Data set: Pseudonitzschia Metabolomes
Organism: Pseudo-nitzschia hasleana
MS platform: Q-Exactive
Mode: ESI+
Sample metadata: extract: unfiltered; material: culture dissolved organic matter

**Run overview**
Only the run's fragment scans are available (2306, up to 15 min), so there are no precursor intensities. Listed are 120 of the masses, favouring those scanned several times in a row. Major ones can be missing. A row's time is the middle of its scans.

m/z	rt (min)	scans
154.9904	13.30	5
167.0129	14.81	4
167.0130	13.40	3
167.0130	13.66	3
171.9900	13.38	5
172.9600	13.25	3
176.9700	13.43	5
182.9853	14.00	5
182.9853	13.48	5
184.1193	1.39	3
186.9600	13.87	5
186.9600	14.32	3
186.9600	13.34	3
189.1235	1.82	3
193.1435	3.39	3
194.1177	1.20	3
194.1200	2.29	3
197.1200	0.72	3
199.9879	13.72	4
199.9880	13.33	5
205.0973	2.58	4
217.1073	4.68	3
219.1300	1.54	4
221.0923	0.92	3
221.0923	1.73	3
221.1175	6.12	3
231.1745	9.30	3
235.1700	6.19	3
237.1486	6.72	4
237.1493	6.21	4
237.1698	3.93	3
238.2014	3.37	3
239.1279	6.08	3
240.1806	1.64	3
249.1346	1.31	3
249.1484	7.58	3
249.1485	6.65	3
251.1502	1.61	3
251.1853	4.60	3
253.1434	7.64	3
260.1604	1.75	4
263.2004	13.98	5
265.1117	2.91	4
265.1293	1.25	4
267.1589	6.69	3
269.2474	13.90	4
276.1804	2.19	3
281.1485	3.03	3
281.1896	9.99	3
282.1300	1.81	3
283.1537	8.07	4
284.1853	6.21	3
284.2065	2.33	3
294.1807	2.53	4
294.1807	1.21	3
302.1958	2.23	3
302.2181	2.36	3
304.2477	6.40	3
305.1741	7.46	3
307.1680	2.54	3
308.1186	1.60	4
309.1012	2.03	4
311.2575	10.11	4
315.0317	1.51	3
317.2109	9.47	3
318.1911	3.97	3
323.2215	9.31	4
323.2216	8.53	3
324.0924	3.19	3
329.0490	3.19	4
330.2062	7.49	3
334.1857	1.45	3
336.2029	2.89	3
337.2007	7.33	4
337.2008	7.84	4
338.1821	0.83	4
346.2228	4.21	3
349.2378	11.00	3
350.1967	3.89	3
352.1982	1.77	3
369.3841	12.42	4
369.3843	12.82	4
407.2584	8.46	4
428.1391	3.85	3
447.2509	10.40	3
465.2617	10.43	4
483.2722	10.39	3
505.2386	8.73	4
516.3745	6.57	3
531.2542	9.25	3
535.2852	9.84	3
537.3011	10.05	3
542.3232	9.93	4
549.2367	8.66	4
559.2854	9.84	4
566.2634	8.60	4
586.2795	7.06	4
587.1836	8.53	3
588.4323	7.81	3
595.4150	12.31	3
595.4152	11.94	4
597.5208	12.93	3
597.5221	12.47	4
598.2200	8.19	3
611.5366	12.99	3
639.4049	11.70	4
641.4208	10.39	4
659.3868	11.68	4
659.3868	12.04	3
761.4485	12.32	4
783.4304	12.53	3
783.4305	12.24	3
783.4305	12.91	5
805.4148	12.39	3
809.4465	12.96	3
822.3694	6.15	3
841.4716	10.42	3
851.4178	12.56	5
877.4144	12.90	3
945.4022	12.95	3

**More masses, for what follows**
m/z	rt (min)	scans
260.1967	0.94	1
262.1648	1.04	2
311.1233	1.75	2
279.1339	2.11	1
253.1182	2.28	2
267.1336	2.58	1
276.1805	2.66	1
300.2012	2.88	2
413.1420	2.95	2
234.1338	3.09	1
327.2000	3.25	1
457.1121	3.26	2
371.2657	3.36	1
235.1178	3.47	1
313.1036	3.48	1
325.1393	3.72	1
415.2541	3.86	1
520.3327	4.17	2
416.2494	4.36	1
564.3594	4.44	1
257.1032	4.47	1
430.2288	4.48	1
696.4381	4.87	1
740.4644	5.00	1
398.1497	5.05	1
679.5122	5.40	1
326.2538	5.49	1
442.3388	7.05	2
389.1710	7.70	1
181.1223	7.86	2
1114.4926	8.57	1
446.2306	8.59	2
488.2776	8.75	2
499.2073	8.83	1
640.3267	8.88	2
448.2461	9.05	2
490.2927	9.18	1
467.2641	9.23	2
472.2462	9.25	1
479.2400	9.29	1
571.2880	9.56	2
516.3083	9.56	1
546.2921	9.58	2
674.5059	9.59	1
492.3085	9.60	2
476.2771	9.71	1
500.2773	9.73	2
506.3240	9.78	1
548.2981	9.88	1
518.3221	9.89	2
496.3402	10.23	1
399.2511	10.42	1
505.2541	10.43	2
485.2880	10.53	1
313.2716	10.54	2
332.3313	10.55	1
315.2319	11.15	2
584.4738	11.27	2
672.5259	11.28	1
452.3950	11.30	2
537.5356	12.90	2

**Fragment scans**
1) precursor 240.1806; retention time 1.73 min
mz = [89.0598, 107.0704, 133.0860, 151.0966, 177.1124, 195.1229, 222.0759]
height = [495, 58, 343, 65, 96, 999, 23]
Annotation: [M+NH4]+ of C10H22O5, probably 3,6,9,12-Tetraoxatetradecan-1-ol, CCOCCOCCOCCOCCO. (p = 0.73). Likely class: Organooxygen compounds.
Fragment ions: m/z 195.1229 C8H19O5+ loss of C2H7N; m/z 177.1124 C8H17O4+; m/z 151.0966 C6H15O4+ from *OCCOCCOCCO; m/z 107.0704 C4H11O3+ from *OCCOCCO; m/z 89.0598 C4H9O2+
Chance of each structure for C10H22O5 [M+NH4]+: 3,6,9,12-Tetraoxatetradecan-1-ol, CCOCCOCCOCCOCCO, p=0.73; none of these, p=0.27

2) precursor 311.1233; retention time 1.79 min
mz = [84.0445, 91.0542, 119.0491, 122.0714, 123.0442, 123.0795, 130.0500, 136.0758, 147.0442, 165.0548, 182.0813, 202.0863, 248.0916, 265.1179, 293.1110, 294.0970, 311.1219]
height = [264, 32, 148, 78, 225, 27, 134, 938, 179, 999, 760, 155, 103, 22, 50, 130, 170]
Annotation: Level 2: Glutamyltyrosine | C14H18N2O6 | [M+H]+ | NC(CCC(=O)NC(Cc1ccc(O)cc1)C(=O)O)C(=O)O.
Fragment ions: m/z 311.1219 C14H19N2O6+ (precursor); m/z 294.0970 C14H16NO6+ loss of NH3; m/z 248.0916 C13H14NO4+ loss of CH5NO2; m/z 202.0863 C12H12NO2+; m/z 182.0813 C9H12NO3+ from *NC(Cc1ccc(O)cc1)C(=O)O; m/z 165.0548 C9H9O3+ from *C(Cc1ccc(O)cc1)C(=O)O; m/z 147.0442 C9H7O2+; m/z 136.0758 C8H10NO+ tyrosine immonium; m/z 130.0500 C5H8NO3+ from *C(=O)CCC(N)C(=O)O; m/z 123.0442 C7H7O2+; m/z 119.0491 C8H7O+; m/z 84.0445 C4H6NO+

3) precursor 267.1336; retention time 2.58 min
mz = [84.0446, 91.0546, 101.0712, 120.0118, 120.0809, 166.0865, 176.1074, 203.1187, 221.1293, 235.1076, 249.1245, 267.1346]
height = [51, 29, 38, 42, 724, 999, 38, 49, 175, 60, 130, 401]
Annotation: [M+H]+ of C13H18N2O4; probably H-Thr-Phe-OH, CC(O)C(N)C(=O)NC(Cc1ccccc1)C(=O)O or a near isomer. (p = 0.86). Likely class: Carboxylic acids and derivatives.
Fragment ions: m/z 267.1346 C13H19N2O4+ (precursor); m/z 249.1245 C13H17N2O3+ loss of H2O; m/z 235.1076 C12H15N2O3+ loss of CH4O; m/z 221.1293 C12H17N2O2+ loss of CH2O2; m/z 203.1187 C12H15N2O+ loss of CH2O2 + H2O; m/z 166.0865 C9H12NO2+; m/z 120.0809 C8H10N+; m/z 84.0446 C4H6NO+

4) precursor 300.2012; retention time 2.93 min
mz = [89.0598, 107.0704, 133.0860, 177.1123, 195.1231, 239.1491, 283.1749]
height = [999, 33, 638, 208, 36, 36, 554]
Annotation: [M+NH4]+ of C12H26O7: Hexaethylene glycol, OCCOCCOCCOCCOCCOCCO. (p = 0.95). Likely class: Organooxygen compounds.
Fragment ions: m/z 283.1749 C12H27O7+ loss of NH3; m/z 133.0860 C6H13O3+ from *CCOCCOCCO; m/z 89.0598 C4H9O2+ from *CCOCCO
Chance of each structure for C12H26O7 [M+NH4]+: Hexaethylene glycol, OCCOCCOCCOCCOCCOCCO, p=0.95; none of these, p=0.05

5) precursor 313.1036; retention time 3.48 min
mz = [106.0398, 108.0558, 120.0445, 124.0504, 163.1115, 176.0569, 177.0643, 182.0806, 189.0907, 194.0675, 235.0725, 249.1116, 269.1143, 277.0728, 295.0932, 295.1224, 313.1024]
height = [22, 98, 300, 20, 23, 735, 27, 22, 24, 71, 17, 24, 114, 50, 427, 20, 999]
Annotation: Neutral formula C14H12N6O3 ([M+H]+); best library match Pteroic acid, SMILES Nc1nc(=O)c2nc(CNc3ccc(C(=O)O)cc3)cnc2[nH]1.
Fragment ions: m/z 313.1024 C14H13N6O3+ (precursor); m/z 295.0932 C14H11N6O2+ loss of H2O; m/z 269.1143 C13H13N6O+ loss of CO2; m/z 194.0675 C7H8N5O2+; m/z 176.0569 C7H6N5O+ from *Cc1cnc2[nH]c(N)nc(=O)c2n1; m/z 120.0445 C7H6NO+; m/z 108.0558 C5H6N3+; m/z 106.0398 C5H4N3+

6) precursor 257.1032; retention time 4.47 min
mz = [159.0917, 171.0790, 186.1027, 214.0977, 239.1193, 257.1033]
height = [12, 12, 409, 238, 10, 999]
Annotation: [M+H]+ of C13H12N4O2, probably Lumiflavin, Cc1cc2nc3c(O)nc(=O)nc-3n(C)c2cc1C. (p = 0.82).
Fragment ions: m/z 257.1033 C13H13N4O2+ (precursor); m/z 214.0977 C12H12N3O+ loss of HNCO; m/z 186.1027 C11H12N3+ loss of C2HNO2
Chance of each structure for C13H12N4O2 [M+H]+: Lumiflavin, Cc1cc2nc3c(O)nc(=O)nc-3n(C)c2cc1C, p=0.82; none of these, p=0.18

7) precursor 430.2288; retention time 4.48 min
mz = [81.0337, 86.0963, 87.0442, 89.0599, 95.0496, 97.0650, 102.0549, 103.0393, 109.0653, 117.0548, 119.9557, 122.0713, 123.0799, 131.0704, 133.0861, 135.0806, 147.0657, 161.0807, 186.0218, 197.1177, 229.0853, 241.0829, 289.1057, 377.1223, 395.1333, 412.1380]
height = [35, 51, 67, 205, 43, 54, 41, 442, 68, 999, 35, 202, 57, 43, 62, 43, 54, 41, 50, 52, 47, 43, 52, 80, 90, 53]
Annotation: [M+NH4]+ of C17H32O11; best candidate, uncertain: COC(=O)COCCOCCOCCOCCOCCOCCOCC(=O)O. (p = 0.69). Likely class: Carboxylic acids and derivatives.
Fragment ions: m/z 229.0853 C14H13O3+; m/z 197.1177 C11H17O3+; m/z 161.0807 C7H13O4+; m/z 147.0657 C6H11O4+; m/z 135.0806 C9H11O+; m/z 133.0861 C6H13O3+; m/z 131.0704 C6H11O3+; m/z 123.0799 C8H11O+; m/z 117.0548 C5H9O3+; m/z 109.0653 C7H9O+; m/z 103.0393 C4H7O3+; m/z 97.0650 C6H9O+; m/z 95.0496 C6H7O+; m/z 89.0599 C4H9O2+; m/z 87.0442 C4H7O2+
Chance of each structure for C17H32O11 [M+NH4]+: COC(=O)COCCOCCOCCOCCOCCOCCOCC(=O)O, p=0.69; none of these, p=0.31

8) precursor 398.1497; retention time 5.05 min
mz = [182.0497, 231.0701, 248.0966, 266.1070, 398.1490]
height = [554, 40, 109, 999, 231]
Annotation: [M+H]+ of C16H23N5O5S, probably 2-Methylthioribosyl-trans-zeatin, CSc1nc(NCC=C(C)CO)c2ncn(C3OC(CO)C(O)C3O)c2n1. (p = 0.71).
Fragment ions: m/z 398.1490 C16H24N5O5S+ (precursor); m/z 266.1070 C11H16N5OS+ from *n1cnc2c(NCC=C(C)CO)nc(SC)nc21; m/z 248.0966 C11H14N5S+; m/z 182.0497 C6H8N5S+
Chance of each structure for C16H23N5O5S [M+H]+: 2-Methylthioribosyl-trans-zeatin, CSc1nc(NCC=C(C)CO)c2ncn(C3OC(CO)C(O)C3O)c2n1, p=0.71; none of these, p=0.29

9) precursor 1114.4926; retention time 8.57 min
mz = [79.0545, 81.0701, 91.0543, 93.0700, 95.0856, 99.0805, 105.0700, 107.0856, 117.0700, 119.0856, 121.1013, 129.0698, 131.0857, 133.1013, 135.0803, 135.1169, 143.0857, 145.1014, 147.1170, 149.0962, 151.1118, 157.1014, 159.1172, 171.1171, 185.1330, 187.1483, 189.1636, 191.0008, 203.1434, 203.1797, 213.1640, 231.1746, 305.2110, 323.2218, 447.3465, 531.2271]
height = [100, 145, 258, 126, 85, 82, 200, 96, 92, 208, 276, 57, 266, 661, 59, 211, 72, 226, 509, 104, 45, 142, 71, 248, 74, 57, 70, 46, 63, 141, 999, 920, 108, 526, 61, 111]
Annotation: Tentatively the lipid SQMG 16:4 (C25H40O11S, [2M+NH4]+). Another ion of the same compound would help confirm this. (p = 0.62).
Fragment ions: m/z 447.3465 C28H47O4+; m/z 323.2218 C19H31O4+; m/z 305.2110 C19H29O3+; m/z 231.1746 C16H23O+; m/z 213.1640 C16H21+; m/z 203.1797 C15H23+; m/z 203.1434 C14H19O+; m/z 191.0008 C6H7O5S+; m/z 189.1636 C14H21+; m/z 187.1483 C14H19+; m/z 185.1330 C14H17+; m/z 171.1171 C13H15+; m/z 159.1172 C12H15+; m/z 157.1014 C12H13+; m/z 151.1118 C10H15O+; m/z 149.0962 C10H13O+; m/z 147.1170 C11H15+; m/z 145.1014 C11H13+; m/z 143.0857 C11H11+; m/z 135.1169 C10H15+; m/z 135.0803 C9H11O+; m/z 133.1013 C10H13+; m/z 131.0857 C10H11+; m/z 129.0698 C10H9+; m/z 121.1013 C9H13+; m/z 119.0856 C9H11+; m/z 117.0700 C9H9+; m/z 107.0856 C8H11+; m/z 105.0700 C8H9+; m/z 99.0805 C6H11O+; m/z 95.0856 C7H11+; m/z 93.0700 C7H9+; m/z 91.0543 C7H7+; m/z 81.0701 C6H9+; m/z 79.0545 C6H7+

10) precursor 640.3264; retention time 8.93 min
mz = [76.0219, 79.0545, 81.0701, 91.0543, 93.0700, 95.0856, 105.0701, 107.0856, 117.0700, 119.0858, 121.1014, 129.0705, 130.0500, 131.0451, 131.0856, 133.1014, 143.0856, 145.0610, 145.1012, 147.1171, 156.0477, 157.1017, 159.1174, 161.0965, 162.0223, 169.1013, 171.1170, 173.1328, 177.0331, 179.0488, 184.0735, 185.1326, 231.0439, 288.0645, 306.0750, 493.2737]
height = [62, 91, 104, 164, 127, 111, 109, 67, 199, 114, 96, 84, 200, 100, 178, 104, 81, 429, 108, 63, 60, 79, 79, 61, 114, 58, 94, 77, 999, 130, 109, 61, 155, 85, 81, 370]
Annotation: Tentatively leukotriene C4 methyl ester, CCCCCC=CCC=CC=CC=CC(SCC(NC(=O)CCC(N)C(=O)O)C(=O)NCC(=O)O)C(O)CCCC(=O)OC or a related isomer (C31H49N3O9S, [M+H]+). (p = 0.51). Likely class: Carboxylic acids and derivatives.
Fragment ions: m/z 493.2737 C26H41N2O5S+; m/z 306.0750 C10H16N3O6S+; m/z 288.0645 C10H14N3O5S+; m/z 185.1326 C14H17+; m/z 173.1328 C13H17+; m/z 171.1170 C13H15+; m/z 169.1013 C13H13+; m/z 162.0223 C5H8NO3S+; m/z 161.0965 C11H13O+; m/z 159.1174 C12H15+; m/z 157.1017 C12H13+; m/z 156.0477 C7H10NOS+; m/z 147.1171 C11H15+; m/z 145.1012 C11H13+; m/z 145.0610 C5H9N2O3+; m/z 143.0856 C11H11+; m/z 133.1014 C10H13+; m/z 131.0856 C10H11+; m/z 131.0451 C4H7N2O3+; m/z 130.0500 C5H8NO3+; m/z 129.0705 C10H9+; m/z 121.1014 C9H13+; m/z 119.0858 C9H11+; m/z 117.0700 C9H9+; m/z 107.0856 C8H11+; m/z 105.0701 C8H9+; m/z 95.0856 C7H11+; m/z 93.0700 C7H9+; m/z 91.0543 C7H7+; m/z 81.0701 C6H9+; m/z 79.0545 C6H7+; m/z 76.0219 C2H6NS+
Chance of each structure for C31H49N3O9S [M+H]+: leukotriene C4 methyl ester, CCCCCC=CCC=CC=CC=CC(SCC(NC(=O)CCC(N)C(=O)O)C(=O)NCC(=O)O)C(O)CCCC(=O)OC, p=0.33; none of these, p=0.67

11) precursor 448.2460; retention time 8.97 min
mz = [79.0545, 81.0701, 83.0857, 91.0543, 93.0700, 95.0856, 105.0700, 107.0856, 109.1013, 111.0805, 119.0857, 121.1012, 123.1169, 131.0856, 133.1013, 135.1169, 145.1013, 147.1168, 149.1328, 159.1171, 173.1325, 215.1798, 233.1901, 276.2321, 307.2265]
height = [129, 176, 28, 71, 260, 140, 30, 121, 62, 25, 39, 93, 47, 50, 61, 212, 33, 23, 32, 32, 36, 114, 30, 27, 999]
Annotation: [M+H]+ of LPE 16:3, C21H38NO7P (rule-based lipid annotation).
Fragment ions: m/z 307.2265 C19H31O3+; m/z 215.1798 C16H23+; m/z 135.1169 C10H15+; m/z 133.1013 C10H13+; m/z 131.0856 C10H11+; m/z 123.1169 C9H15+; m/z 121.1012 C9H13+; m/z 109.1013 C8H13+; m/z 107.0856 C8H11+; m/z 95.0856 C7H11+; m/z 93.0700 C7H9+; m/z 91.0543 C7H7+; m/z 81.0701 C6H9+; m/z 79.0545 C6H7+

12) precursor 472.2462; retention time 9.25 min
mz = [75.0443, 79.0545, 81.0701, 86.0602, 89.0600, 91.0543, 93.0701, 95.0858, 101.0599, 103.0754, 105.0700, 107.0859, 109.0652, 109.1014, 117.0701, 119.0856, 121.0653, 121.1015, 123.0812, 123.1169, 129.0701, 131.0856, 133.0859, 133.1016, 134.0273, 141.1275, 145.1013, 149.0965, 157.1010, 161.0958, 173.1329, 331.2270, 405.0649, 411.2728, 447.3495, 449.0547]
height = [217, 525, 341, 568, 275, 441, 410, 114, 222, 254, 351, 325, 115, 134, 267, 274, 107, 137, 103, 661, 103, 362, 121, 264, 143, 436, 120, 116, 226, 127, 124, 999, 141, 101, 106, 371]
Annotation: lysophosphatidylethanolamine; LPE 18:5; C23H38NO7P; [M+H]+.
Fragment ions: m/z 331.2270 C21H31O3+; m/z 173.1329 C13H17+; m/z 161.0958 C11H13O+; m/z 157.1010 C12H13+; m/z 149.0965 C10H13O+; m/z 145.1013 C11H13+; m/z 141.1275 C9H17O+; m/z 133.1016 C10H13+; m/z 133.0859 C6H13O3+; m/z 131.0856 C10H11+; m/z 129.0701 C10H9+; m/z 123.1169 C9H15+; m/z 123.0812 C8H11O+; m/z 121.1015 C9H13+; m/z 121.0653 C8H9O+; m/z 119.0856 C9H11+; m/z 117.0701 C9H9+; m/z 109.1014 C8H13+; m/z 109.0652 C7H9O+; m/z 107.0859 C8H11+; m/z 105.0700 C8H9+; m/z 103.0754 C5H11O2+; m/z 101.0599 C5H9O2+; m/z 95.0858 C7H11+; m/z 93.0701 C7H9+; m/z 91.0543 C7H7+; m/z 89.0600 C4H9O2+; m/z 86.0602 C4H8NO+; m/z 81.0701 C6H9+; m/z 79.0545 C6H7+; m/z 75.0443 C3H7O2+

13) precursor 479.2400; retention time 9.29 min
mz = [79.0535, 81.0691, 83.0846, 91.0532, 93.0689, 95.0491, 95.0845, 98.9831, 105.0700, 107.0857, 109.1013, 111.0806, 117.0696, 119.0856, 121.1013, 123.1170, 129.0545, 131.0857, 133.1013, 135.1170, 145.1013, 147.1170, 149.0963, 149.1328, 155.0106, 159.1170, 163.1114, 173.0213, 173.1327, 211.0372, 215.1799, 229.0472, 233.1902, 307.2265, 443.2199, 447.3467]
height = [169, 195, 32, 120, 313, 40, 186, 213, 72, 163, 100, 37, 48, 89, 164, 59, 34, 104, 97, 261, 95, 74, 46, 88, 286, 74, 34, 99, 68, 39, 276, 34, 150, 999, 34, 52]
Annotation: Likely the lipid LPG 16:3 (C22H39O9P, [M+H]+). (p = 0.86).
Fragment ions: m/z 307.2265 C19H31O3+; m/z 233.1902 C16H25O+; m/z 215.1799 C16H23+; m/z 173.1327 C13H17+; m/z 173.0213 C3H10O6P+; m/z 159.1170 C12H15+; m/z 155.0106 C3H8O5P+; m/z 149.1328 C11H17+; m/z 149.0963 C10H13O+; m/z 147.1170 C11H15+; m/z 145.1013 C11H13+; m/z 135.1170 C10H15+; m/z 133.1013 C10H13+; m/z 131.0857 C10H11+; m/z 123.1170 C9H15+; m/z 121.1013 C9H13+; m/z 119.0856 C9H11+; m/z 117.0696 C9H9+; m/z 109.1013 C8H13+; m/z 107.0857 C8H11+; m/z 105.0700 C8H9+; m/z 95.0491 C6H7O+; m/z 81.0691 C6H9+; m/z 79.0535 C6H7+

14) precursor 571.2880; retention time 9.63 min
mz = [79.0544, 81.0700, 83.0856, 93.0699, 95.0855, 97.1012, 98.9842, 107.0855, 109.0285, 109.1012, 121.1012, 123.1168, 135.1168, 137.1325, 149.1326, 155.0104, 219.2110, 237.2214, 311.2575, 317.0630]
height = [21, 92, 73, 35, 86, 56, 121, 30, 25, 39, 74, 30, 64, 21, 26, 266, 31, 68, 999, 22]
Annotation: Tentatively the lipid LPI 16:1 (C25H47O12P, [M+H]+). (p = 0.63).
Fragment ions: m/z 311.2575 C19H35O3+; m/z 237.2214 C16H29O+; m/z 155.0104 C3H8O5P+; m/z 135.1168 C10H15+; m/z 121.1012 C9H13+; m/z 98.9842 H4O4P+; m/z 97.1012 C7H13+; m/z 95.0855 C7H11+; m/z 83.0856 C6H11+; m/z 81.0700 C6H9+

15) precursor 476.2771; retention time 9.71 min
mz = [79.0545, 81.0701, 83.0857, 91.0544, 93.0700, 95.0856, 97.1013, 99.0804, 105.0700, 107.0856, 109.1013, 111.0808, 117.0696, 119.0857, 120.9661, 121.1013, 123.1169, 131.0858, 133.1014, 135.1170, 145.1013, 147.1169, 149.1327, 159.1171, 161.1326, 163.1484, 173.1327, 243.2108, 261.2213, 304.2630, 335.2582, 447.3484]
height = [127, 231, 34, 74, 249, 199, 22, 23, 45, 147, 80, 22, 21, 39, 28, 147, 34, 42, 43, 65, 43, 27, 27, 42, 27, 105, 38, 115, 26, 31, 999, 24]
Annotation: Level 3: LPE 18:3 | C23H42NO7P | [M+H]+.
Fragment ions: m/z 335.2582 C21H35O3+; m/z 243.2108 C18H27+; m/z 163.1484 C12H19+; m/z 159.1171 C12H15+; m/z 145.1013 C11H13+; m/z 135.1170 C10H15+; m/z 133.1014 C10H13+; m/z 131.0858 C10H11+; m/z 121.1013 C9H13+; m/z 109.1013 C8H13+; m/z 107.0856 C8H11+; m/z 105.0700 C8H9+; m/z 95.0856 C7H11+; m/z 93.0700 C7H9+; m/z 91.0544 C7H7+; m/z 81.0701 C6H9+; m/z 79.0545 C6H7+

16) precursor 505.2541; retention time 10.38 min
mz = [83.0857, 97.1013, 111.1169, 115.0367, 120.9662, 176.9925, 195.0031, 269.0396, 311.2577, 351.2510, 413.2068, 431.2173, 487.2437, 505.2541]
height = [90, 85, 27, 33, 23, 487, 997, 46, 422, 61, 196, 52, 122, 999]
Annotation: [M+Na]+ of LPG 16:1, C22H43O9P. (p = 0.99).
Fragment ions: m/z 505.2541 C22H43NaO9P+ (precursor); m/z 487.2437 C22H41NaO8P+ loss of H2O; m/z 431.2173 C19H37NaO7P+ loss of C3H6O2; m/z 413.2068 C19H35NaO6P+ loss of C3H8O3; m/z 351.2510 C19H36NaO4+; m/z 311.2577 C19H35O3+; m/z 195.0031 C3H9NaO6P+; m/z 176.9925 C3H7NaO5P+; m/z 97.1013 C7H13+; m/z 83.0857 C6H11+

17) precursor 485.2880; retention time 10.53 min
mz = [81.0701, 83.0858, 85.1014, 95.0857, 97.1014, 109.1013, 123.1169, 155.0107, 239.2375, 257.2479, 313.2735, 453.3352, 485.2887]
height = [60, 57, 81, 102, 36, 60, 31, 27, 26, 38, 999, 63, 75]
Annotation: Level 3: C22H45O9P | [M+H]+ | LPG 16:0 or isomer.
Fragment ions: m/z 485.2887 C22H46O9P+ (precursor); m/z 313.2735 C19H37O3+; m/z 257.2479 C16H33O2+; m/z 239.2375 C16H31O+; m/z 155.0107 C3H8O5P+; m/z 109.1013 C8H13+

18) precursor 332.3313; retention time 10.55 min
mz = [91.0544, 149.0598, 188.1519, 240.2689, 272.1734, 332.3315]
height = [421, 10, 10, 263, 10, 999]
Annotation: [M]+ of C23H42N: Benzyl-dimethyl-tetradecylammonium, CCCCCCCCCCCCCC[N+](C)(C)Cc1ccccc1, or an isomer much like it. (p = 0.95). Likely class: Benzene and substituted derivatives.
Fragment ions: m/z 332.3315 C23H42N+ (precursor); m/z 240.2689 C16H34N+ loss of C7H8; m/z 91.0544 C7H7+

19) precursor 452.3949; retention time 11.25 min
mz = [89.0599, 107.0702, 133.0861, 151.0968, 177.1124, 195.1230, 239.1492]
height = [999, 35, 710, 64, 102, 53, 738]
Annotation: [M+NH4]+ of C24H50O6; probably CCCCCCCCCCCCCCOCCOCCOCCOCCOCCO or a near isomer. (p = 0.75). Likely class: Organooxygen compounds.
Fragment ions: m/z 239.1492 C10H23O6+; m/z 195.1230 C8H19O5+; m/z 151.0968 C6H15O4+

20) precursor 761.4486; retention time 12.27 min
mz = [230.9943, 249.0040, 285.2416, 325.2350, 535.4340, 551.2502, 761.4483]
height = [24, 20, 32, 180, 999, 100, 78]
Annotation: Likely the lipid SQDG 28:0 (C37H70O12S, [M+Na]+). (p = 0.77).
Fragment ions: m/z 761.4483 C37H70NaO12S+ (precursor); m/z 325.2350 C17H34NaO4+

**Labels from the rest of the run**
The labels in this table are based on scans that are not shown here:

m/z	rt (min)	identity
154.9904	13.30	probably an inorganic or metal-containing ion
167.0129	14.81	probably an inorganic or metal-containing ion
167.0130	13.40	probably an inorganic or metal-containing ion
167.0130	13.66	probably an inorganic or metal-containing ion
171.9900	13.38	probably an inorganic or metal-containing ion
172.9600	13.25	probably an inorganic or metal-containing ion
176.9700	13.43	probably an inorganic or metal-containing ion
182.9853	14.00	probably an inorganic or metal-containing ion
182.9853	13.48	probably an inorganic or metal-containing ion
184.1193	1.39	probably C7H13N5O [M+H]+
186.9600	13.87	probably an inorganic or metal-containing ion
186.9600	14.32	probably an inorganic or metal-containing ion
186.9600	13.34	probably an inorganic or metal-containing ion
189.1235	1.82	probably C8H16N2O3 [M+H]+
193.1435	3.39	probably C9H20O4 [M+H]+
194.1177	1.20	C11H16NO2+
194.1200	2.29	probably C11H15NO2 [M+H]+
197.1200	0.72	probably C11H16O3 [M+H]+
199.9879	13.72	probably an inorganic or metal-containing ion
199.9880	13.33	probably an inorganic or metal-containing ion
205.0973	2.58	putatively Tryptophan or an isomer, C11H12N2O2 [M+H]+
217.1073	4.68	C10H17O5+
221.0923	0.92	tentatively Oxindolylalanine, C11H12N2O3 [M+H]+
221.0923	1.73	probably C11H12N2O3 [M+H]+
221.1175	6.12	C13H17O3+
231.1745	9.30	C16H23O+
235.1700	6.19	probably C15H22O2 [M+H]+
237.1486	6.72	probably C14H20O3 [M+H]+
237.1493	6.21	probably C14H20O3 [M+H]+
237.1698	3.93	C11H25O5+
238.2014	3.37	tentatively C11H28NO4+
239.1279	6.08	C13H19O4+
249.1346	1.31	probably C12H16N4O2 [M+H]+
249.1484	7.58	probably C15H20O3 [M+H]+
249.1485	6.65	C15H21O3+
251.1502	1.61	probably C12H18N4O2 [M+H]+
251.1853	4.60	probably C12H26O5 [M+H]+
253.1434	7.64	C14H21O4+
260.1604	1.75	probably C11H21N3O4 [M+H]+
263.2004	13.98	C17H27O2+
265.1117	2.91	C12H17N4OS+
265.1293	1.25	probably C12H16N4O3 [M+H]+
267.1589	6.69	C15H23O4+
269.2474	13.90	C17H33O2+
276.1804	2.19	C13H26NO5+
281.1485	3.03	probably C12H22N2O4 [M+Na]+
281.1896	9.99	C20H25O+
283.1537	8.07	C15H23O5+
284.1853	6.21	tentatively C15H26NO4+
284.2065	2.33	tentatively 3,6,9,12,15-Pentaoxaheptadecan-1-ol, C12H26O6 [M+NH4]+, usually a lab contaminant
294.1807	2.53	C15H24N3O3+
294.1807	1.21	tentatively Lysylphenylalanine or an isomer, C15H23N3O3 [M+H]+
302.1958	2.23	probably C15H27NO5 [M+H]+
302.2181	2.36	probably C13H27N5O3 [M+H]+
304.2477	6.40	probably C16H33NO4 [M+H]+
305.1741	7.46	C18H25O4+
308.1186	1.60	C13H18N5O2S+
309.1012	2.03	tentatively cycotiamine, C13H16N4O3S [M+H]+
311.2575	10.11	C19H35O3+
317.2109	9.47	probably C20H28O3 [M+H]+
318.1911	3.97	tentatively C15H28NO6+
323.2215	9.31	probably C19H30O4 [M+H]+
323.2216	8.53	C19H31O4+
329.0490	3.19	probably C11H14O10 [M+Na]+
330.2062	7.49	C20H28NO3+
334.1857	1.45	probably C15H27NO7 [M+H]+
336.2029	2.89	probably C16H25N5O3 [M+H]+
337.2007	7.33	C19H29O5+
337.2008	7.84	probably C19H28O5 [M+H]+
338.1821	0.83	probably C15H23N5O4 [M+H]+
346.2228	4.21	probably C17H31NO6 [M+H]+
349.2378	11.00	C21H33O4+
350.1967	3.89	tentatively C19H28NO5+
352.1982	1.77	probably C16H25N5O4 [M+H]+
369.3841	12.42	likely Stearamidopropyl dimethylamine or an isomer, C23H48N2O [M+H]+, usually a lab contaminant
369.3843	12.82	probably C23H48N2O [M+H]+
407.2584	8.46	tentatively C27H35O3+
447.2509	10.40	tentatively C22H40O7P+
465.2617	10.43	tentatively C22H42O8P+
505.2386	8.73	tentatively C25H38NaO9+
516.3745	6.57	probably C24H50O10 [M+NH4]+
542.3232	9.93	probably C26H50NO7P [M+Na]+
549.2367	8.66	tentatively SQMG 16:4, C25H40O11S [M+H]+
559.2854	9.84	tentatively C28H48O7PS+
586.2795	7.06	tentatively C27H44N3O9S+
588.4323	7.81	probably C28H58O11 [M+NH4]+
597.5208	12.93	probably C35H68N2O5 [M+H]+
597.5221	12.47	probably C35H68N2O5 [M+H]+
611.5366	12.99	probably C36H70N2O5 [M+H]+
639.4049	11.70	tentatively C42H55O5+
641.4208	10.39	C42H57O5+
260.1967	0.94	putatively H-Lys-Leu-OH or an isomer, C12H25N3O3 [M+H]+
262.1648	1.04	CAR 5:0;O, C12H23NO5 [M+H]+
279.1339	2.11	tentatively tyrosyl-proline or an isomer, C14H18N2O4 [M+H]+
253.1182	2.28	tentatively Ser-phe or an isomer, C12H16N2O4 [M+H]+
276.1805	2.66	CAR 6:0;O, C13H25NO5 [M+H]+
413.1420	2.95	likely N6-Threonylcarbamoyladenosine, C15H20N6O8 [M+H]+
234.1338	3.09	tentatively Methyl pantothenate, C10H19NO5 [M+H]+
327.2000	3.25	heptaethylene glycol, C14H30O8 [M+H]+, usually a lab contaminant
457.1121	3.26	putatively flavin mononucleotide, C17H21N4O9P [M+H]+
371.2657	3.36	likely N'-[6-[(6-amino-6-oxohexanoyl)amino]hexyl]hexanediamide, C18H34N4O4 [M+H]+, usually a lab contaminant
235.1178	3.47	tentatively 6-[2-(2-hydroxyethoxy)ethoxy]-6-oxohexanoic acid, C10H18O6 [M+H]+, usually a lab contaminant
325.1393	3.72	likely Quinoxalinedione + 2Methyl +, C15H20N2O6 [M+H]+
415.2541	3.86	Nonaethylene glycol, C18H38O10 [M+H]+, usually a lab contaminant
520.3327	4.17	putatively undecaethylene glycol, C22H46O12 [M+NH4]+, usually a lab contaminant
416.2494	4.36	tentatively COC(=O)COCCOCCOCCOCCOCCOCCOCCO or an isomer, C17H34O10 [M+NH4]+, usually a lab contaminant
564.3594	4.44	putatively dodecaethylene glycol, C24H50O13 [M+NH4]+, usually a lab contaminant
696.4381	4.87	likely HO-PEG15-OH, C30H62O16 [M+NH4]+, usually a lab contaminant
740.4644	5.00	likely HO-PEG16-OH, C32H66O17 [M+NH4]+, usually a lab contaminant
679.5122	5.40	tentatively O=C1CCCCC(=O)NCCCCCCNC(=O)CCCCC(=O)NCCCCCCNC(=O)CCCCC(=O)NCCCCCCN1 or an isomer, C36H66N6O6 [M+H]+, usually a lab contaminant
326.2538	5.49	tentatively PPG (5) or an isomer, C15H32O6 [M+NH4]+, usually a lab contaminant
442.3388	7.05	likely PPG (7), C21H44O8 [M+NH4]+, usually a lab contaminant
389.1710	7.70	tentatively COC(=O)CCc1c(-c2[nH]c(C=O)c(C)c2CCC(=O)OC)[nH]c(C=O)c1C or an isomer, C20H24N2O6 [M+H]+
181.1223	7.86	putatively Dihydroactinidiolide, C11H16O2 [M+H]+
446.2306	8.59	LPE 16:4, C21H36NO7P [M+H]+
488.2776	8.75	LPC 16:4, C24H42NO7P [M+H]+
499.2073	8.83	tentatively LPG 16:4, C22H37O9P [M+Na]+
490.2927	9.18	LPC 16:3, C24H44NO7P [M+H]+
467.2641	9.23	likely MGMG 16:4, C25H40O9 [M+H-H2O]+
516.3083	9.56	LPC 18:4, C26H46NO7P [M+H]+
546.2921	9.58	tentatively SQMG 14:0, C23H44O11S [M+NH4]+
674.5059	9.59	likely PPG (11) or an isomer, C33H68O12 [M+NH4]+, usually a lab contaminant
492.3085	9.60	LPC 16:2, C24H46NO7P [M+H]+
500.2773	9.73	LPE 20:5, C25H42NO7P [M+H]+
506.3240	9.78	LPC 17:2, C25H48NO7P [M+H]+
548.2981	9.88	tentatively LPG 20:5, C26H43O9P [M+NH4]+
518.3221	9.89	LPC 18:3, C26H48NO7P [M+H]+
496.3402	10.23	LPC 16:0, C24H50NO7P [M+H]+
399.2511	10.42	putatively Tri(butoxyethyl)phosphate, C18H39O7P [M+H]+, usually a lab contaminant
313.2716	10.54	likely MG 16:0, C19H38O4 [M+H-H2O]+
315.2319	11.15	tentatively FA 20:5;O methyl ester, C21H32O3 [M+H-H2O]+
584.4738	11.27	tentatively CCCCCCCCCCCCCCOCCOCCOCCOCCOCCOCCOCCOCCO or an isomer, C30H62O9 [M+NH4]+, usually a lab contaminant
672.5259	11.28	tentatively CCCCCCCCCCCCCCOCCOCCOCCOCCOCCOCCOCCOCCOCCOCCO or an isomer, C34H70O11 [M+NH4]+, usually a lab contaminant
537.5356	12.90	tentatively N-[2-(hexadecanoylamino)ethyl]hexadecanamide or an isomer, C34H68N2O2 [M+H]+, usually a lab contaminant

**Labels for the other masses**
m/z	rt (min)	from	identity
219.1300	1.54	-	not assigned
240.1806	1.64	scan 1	likely 3,6,9,12-Tetraoxatetradecan-1-ol, C10H22O5 [M+NH4]+, usually a lab contaminant
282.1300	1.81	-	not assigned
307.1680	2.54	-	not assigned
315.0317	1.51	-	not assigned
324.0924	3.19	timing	probably [M+NH4]+ of the molecule that gives 329.0490 (C11H14O10)
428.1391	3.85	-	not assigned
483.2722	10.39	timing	probably [M+H]+ of the molecule that gives 505.2541 (LPG 16:1)
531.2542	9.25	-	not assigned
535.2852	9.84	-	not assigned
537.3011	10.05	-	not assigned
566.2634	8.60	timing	probably [M+NH4]+ of the molecule that gives 549.2367 (tentatively SQMG 16:4)
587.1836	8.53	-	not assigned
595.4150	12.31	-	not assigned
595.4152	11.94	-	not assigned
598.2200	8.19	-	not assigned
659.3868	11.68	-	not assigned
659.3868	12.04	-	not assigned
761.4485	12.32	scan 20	likely SQDG 28:0, C37H70O12S [M+Na]+
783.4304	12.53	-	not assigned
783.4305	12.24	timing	probably [M+2Na-H]+ of the molecule that gives 761.4485 (likely SQDG 28:0)
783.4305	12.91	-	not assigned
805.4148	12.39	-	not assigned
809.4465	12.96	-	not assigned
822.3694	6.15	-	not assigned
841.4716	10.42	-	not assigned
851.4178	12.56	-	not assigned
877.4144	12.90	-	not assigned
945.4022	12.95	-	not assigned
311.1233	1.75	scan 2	putatively Glutamyltyrosine, C14H18N2O6 [M+H]+
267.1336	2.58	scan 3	likely H-Thr-Phe-OH or an isomer, C13H18N2O4 [M+H]+
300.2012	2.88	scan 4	Hexaethylene glycol, C12H26O7 [M+NH4]+, usually a lab contaminant
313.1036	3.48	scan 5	putatively Pteroic acid, C14H12N6O3 [M+H]+
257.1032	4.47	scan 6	likely Lumiflavin, C13H12N4O2 [M+H]+
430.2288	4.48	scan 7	tentatively COC(=O)COCCOCCOCCOCCOCCOCCOCC(=O)O, C17H32O11 [M+NH4]+, usually a lab contaminant
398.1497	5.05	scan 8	likely 2-Methylthioribosyl-trans-zeatin, C16H23N5O5S [M+H]+
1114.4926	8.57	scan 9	tentatively SQMG 16:4, C25H40O11S [2M+NH4]+
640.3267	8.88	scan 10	tentatively leukotriene C4 methyl ester or an isomer, C31H49N3O9S [M+H]+
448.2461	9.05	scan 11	LPE 16:3, C21H38NO7P [M+H]+
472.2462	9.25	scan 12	LPE 18:5, C23H38NO7P [M+H]+
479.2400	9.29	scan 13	likely LPG 16:3, C22H39O9P [M+H]+
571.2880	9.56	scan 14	tentatively LPI 16:1, C25H47O12P [M+H]+
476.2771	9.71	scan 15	LPE 18:3, C23H42NO7P [M+H]+
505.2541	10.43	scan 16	LPG 16:1, C22H43O9P [M+Na]+
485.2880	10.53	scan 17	tentatively LPG 16:0 or an isomer, C22H45O9P [M+H]+
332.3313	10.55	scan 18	Benzyl-dimethyl-tetradecylammonium or an isomer, C23H42N [M]+, usually a lab contaminant
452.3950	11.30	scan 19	likely CCCCCCCCCCCCCCOCCOCCOCCOCCOCCO or an isomer, C24H50O6 [M+NH4]+, usually a lab contaminant

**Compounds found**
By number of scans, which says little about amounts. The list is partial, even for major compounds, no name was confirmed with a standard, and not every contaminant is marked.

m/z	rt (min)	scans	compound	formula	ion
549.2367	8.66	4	tentatively SQMG 16:4	C25H40O11S	[M+H]+
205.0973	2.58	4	putatively Tryptophan or an isomer	C11H12N2O2	[M+H]+
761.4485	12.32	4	likely SQDG 28:0	C37H70O12S	[M+Na]+
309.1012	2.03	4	tentatively cycotiamine	C13H16N4O3S	[M+H]+
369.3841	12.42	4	likely Stearamidopropyl dimethylamine or an isomer, usually a lab contaminant	C23H48N2O	[M+H]+
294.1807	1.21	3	tentatively Lysylphenylalanine or an isomer	C15H23N3O3	[M+H]+
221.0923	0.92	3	tentatively Oxindolylalanine	C11H12N2O3	[M+H]+
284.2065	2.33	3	tentatively 3,6,9,12,15-Pentaoxaheptadecan-1-ol, usually a lab contaminant	C12H26O6	[M+NH4]+
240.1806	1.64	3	likely 3,6,9,12-Tetraoxatetradecan-1-ol, usually a lab contaminant	C10H22O5	[M+NH4]+
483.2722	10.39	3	LPG 16:1	C22H43O9P	probably [M+H]+
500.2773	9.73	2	LPE 20:5	C25H42NO7P	[M+H]+
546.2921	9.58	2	tentatively SQMG 14:0	C23H44O11S	[M+NH4]+
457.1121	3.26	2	putatively flavin mononucleotide	C17H21N4O9P	[M+H]+
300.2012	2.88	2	Hexaethylene glycol, usually a lab contaminant	C12H26O7	[M+NH4]+
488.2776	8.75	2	LPC 16:4	C24H42NO7P	[M+H]+
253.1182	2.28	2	tentatively Ser-phe or an isomer	C12H16N2O4	[M+H]+
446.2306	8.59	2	LPE 16:4	C21H36NO7P	[M+H]+
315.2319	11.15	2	tentatively FA 20:5;O methyl ester	C21H32O3	[M+H-H2O]+
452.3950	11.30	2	likely CCCCCCCCCCCCCCOCCOCCOCCOCCOCCO or an isomer, usually a lab contaminant	C24H50O6	[M+NH4]+
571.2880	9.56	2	tentatively LPI 16:1	C25H47O12P	[M+H]+
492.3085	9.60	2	LPC 16:2	C24H46NO7P	[M+H]+
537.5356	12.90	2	tentatively N-[2-(hexadecanoylamino)ethyl]hexadecanamide or an isomer, usually a lab contaminant	C34H68N2O2	[M+H]+
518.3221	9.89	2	LPC 18:3	C26H48NO7P	[M+H]+
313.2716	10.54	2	likely MG 16:0	C19H38O4	[M+H-H2O]+
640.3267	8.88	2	tentatively leukotriene C4 methyl ester or an isomer	C31H49N3O9S	[M+H]+
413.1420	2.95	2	likely N6-Threonylcarbamoyladenosine	C15H20N6O8	[M+H]+
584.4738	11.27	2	tentatively CCCCCCCCCCCCCCOCCOCCOCCOCCOCCOCCOCCOCCO or an isomer, usually a lab contaminant	C30H62O9	[M+NH4]+
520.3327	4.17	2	putatively undecaethylene glycol, usually a lab contaminant	C22H46O12	[M+NH4]+
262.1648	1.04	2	CAR 5:0;O	C12H23NO5	[M+H]+
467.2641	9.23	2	likely MGMG 16:4	C25H40O9	[M+H-H2O]+
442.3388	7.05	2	likely PPG (7), usually a lab contaminant	C21H44O8	[M+NH4]+
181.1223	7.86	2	putatively Dihydroactinidiolide	C11H16O2	[M+H]+
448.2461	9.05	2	LPE 16:3	C21H38NO7P	[M+H]+
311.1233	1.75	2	putatively Glutamyltyrosine	C14H18N2O6	[M+H]+
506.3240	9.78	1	LPC 17:2	C25H48NO7P	[M+H]+
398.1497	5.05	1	likely 2-Methylthioribosyl-trans-zeatin	C16H23N5O5S	[M+H]+
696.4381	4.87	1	likely HO-PEG15-OH, usually a lab contaminant	C30H62O16	[M+NH4]+
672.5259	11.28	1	tentatively CCCCCCCCCCCCCCOCCOCCOCCOCCOCCOCCOCCOCCOCCOCCO or an isomer, usually a lab contaminant	C34H70O11	[M+NH4]+
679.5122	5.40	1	tentatively O=C1CCCCC(=O)NCCCCCCNC(=O)CCCCC(=O)NCCCCCCNC(=O)CCCCC(=O)NCCCCCCN1 or an isomer, usually a lab contaminant	C36H66N6O6	[M+H]+
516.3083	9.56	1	LPC 18:4	C26H46NO7P	[M+H]+
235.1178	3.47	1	tentatively 6-[2-(2-hydroxyethoxy)ethoxy]-6-oxohexanoic acid, usually a lab contaminant	C10H18O6	[M+H]+
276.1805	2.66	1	CAR 6:0;O	C13H25NO5	[M+H]+
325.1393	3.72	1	likely Quinoxalinedione + 2Methyl +	C15H20N2O6	[M+H]+
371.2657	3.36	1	likely N'-[6-[(6-amino-6-oxohexanoyl)amino]hexyl]hexanediamide, usually a lab contaminant	C18H34N4O4	[M+H]+
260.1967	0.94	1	putatively H-Lys-Leu-OH or an isomer	C12H25N3O3	[M+H]+
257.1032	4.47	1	likely Lumiflavin	C13H12N4O2	[M+H]+
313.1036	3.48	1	putatively Pteroic acid	C14H12N6O3	[M+H]+
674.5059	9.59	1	likely PPG (11) or an isomer, usually a lab contaminant	C33H68O12	[M+NH4]+
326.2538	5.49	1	tentatively PPG (5) or an isomer, usually a lab contaminant	C15H32O6	[M+NH4]+
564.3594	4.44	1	putatively dodecaethylene glycol, usually a lab contaminant	C24H50O13	[M+NH4]+
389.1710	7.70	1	tentatively COC(=O)CCc1c(-c2[nH]c(C=O)c(C)c2CCC(=O)OC)[nH]c(C=O)c1C or an isomer	C20H24N2O6	[M+H]+
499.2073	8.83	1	tentatively LPG 16:4	C22H37O9P	[M+Na]+
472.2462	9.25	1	LPE 18:5	C23H38NO7P	[M+H]+
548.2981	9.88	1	tentatively LPG 20:5	C26H43O9P	[M+NH4]+
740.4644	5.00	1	likely HO-PEG16-OH, usually a lab contaminant	C32H66O17	[M+NH4]+
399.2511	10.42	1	putatively Tri(butoxyethyl)phosphate, usually a lab contaminant	C18H39O7P	[M+H]+
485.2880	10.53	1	tentatively LPG 16:0 or an isomer	C22H45O9P	[M+H]+
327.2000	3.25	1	heptaethylene glycol, usually a lab contaminant	C14H30O8	[M+H]+
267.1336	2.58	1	likely H-Thr-Phe-OH or an isomer	C13H18N2O4	[M+H]+
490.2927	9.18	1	LPC 16:3	C24H44NO7P	[M+H]+
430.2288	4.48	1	tentatively COC(=O)COCCOCCOCCOCCOCCOCCOCC(=O)O, usually a lab contaminant	C17H32O11	[M+NH4]+
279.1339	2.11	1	tentatively tyrosyl-proline or an isomer	C14H18N2O4	[M+H]+
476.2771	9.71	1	LPE 18:3	C23H42NO7P	[M+H]+
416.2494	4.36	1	tentatively COC(=O)COCCOCCOCCOCCOCCOCCOCCO or an isomer, usually a lab contaminant	C17H34O10	[M+NH4]+
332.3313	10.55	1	Benzyl-dimethyl-tetradecylammonium or an isomer, usually a lab contaminant	C23H42N	[M]+
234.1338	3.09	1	tentatively Methyl pantothenate	C10H19NO5	[M+H]+
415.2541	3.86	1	Nonaethylene glycol, usually a lab contaminant	C18H38O10	[M+H]+
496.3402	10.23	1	LPC 16:0	C24H50NO7P	[M+H]+
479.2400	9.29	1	likely LPG 16:3	C22H39O9P	[M+H]+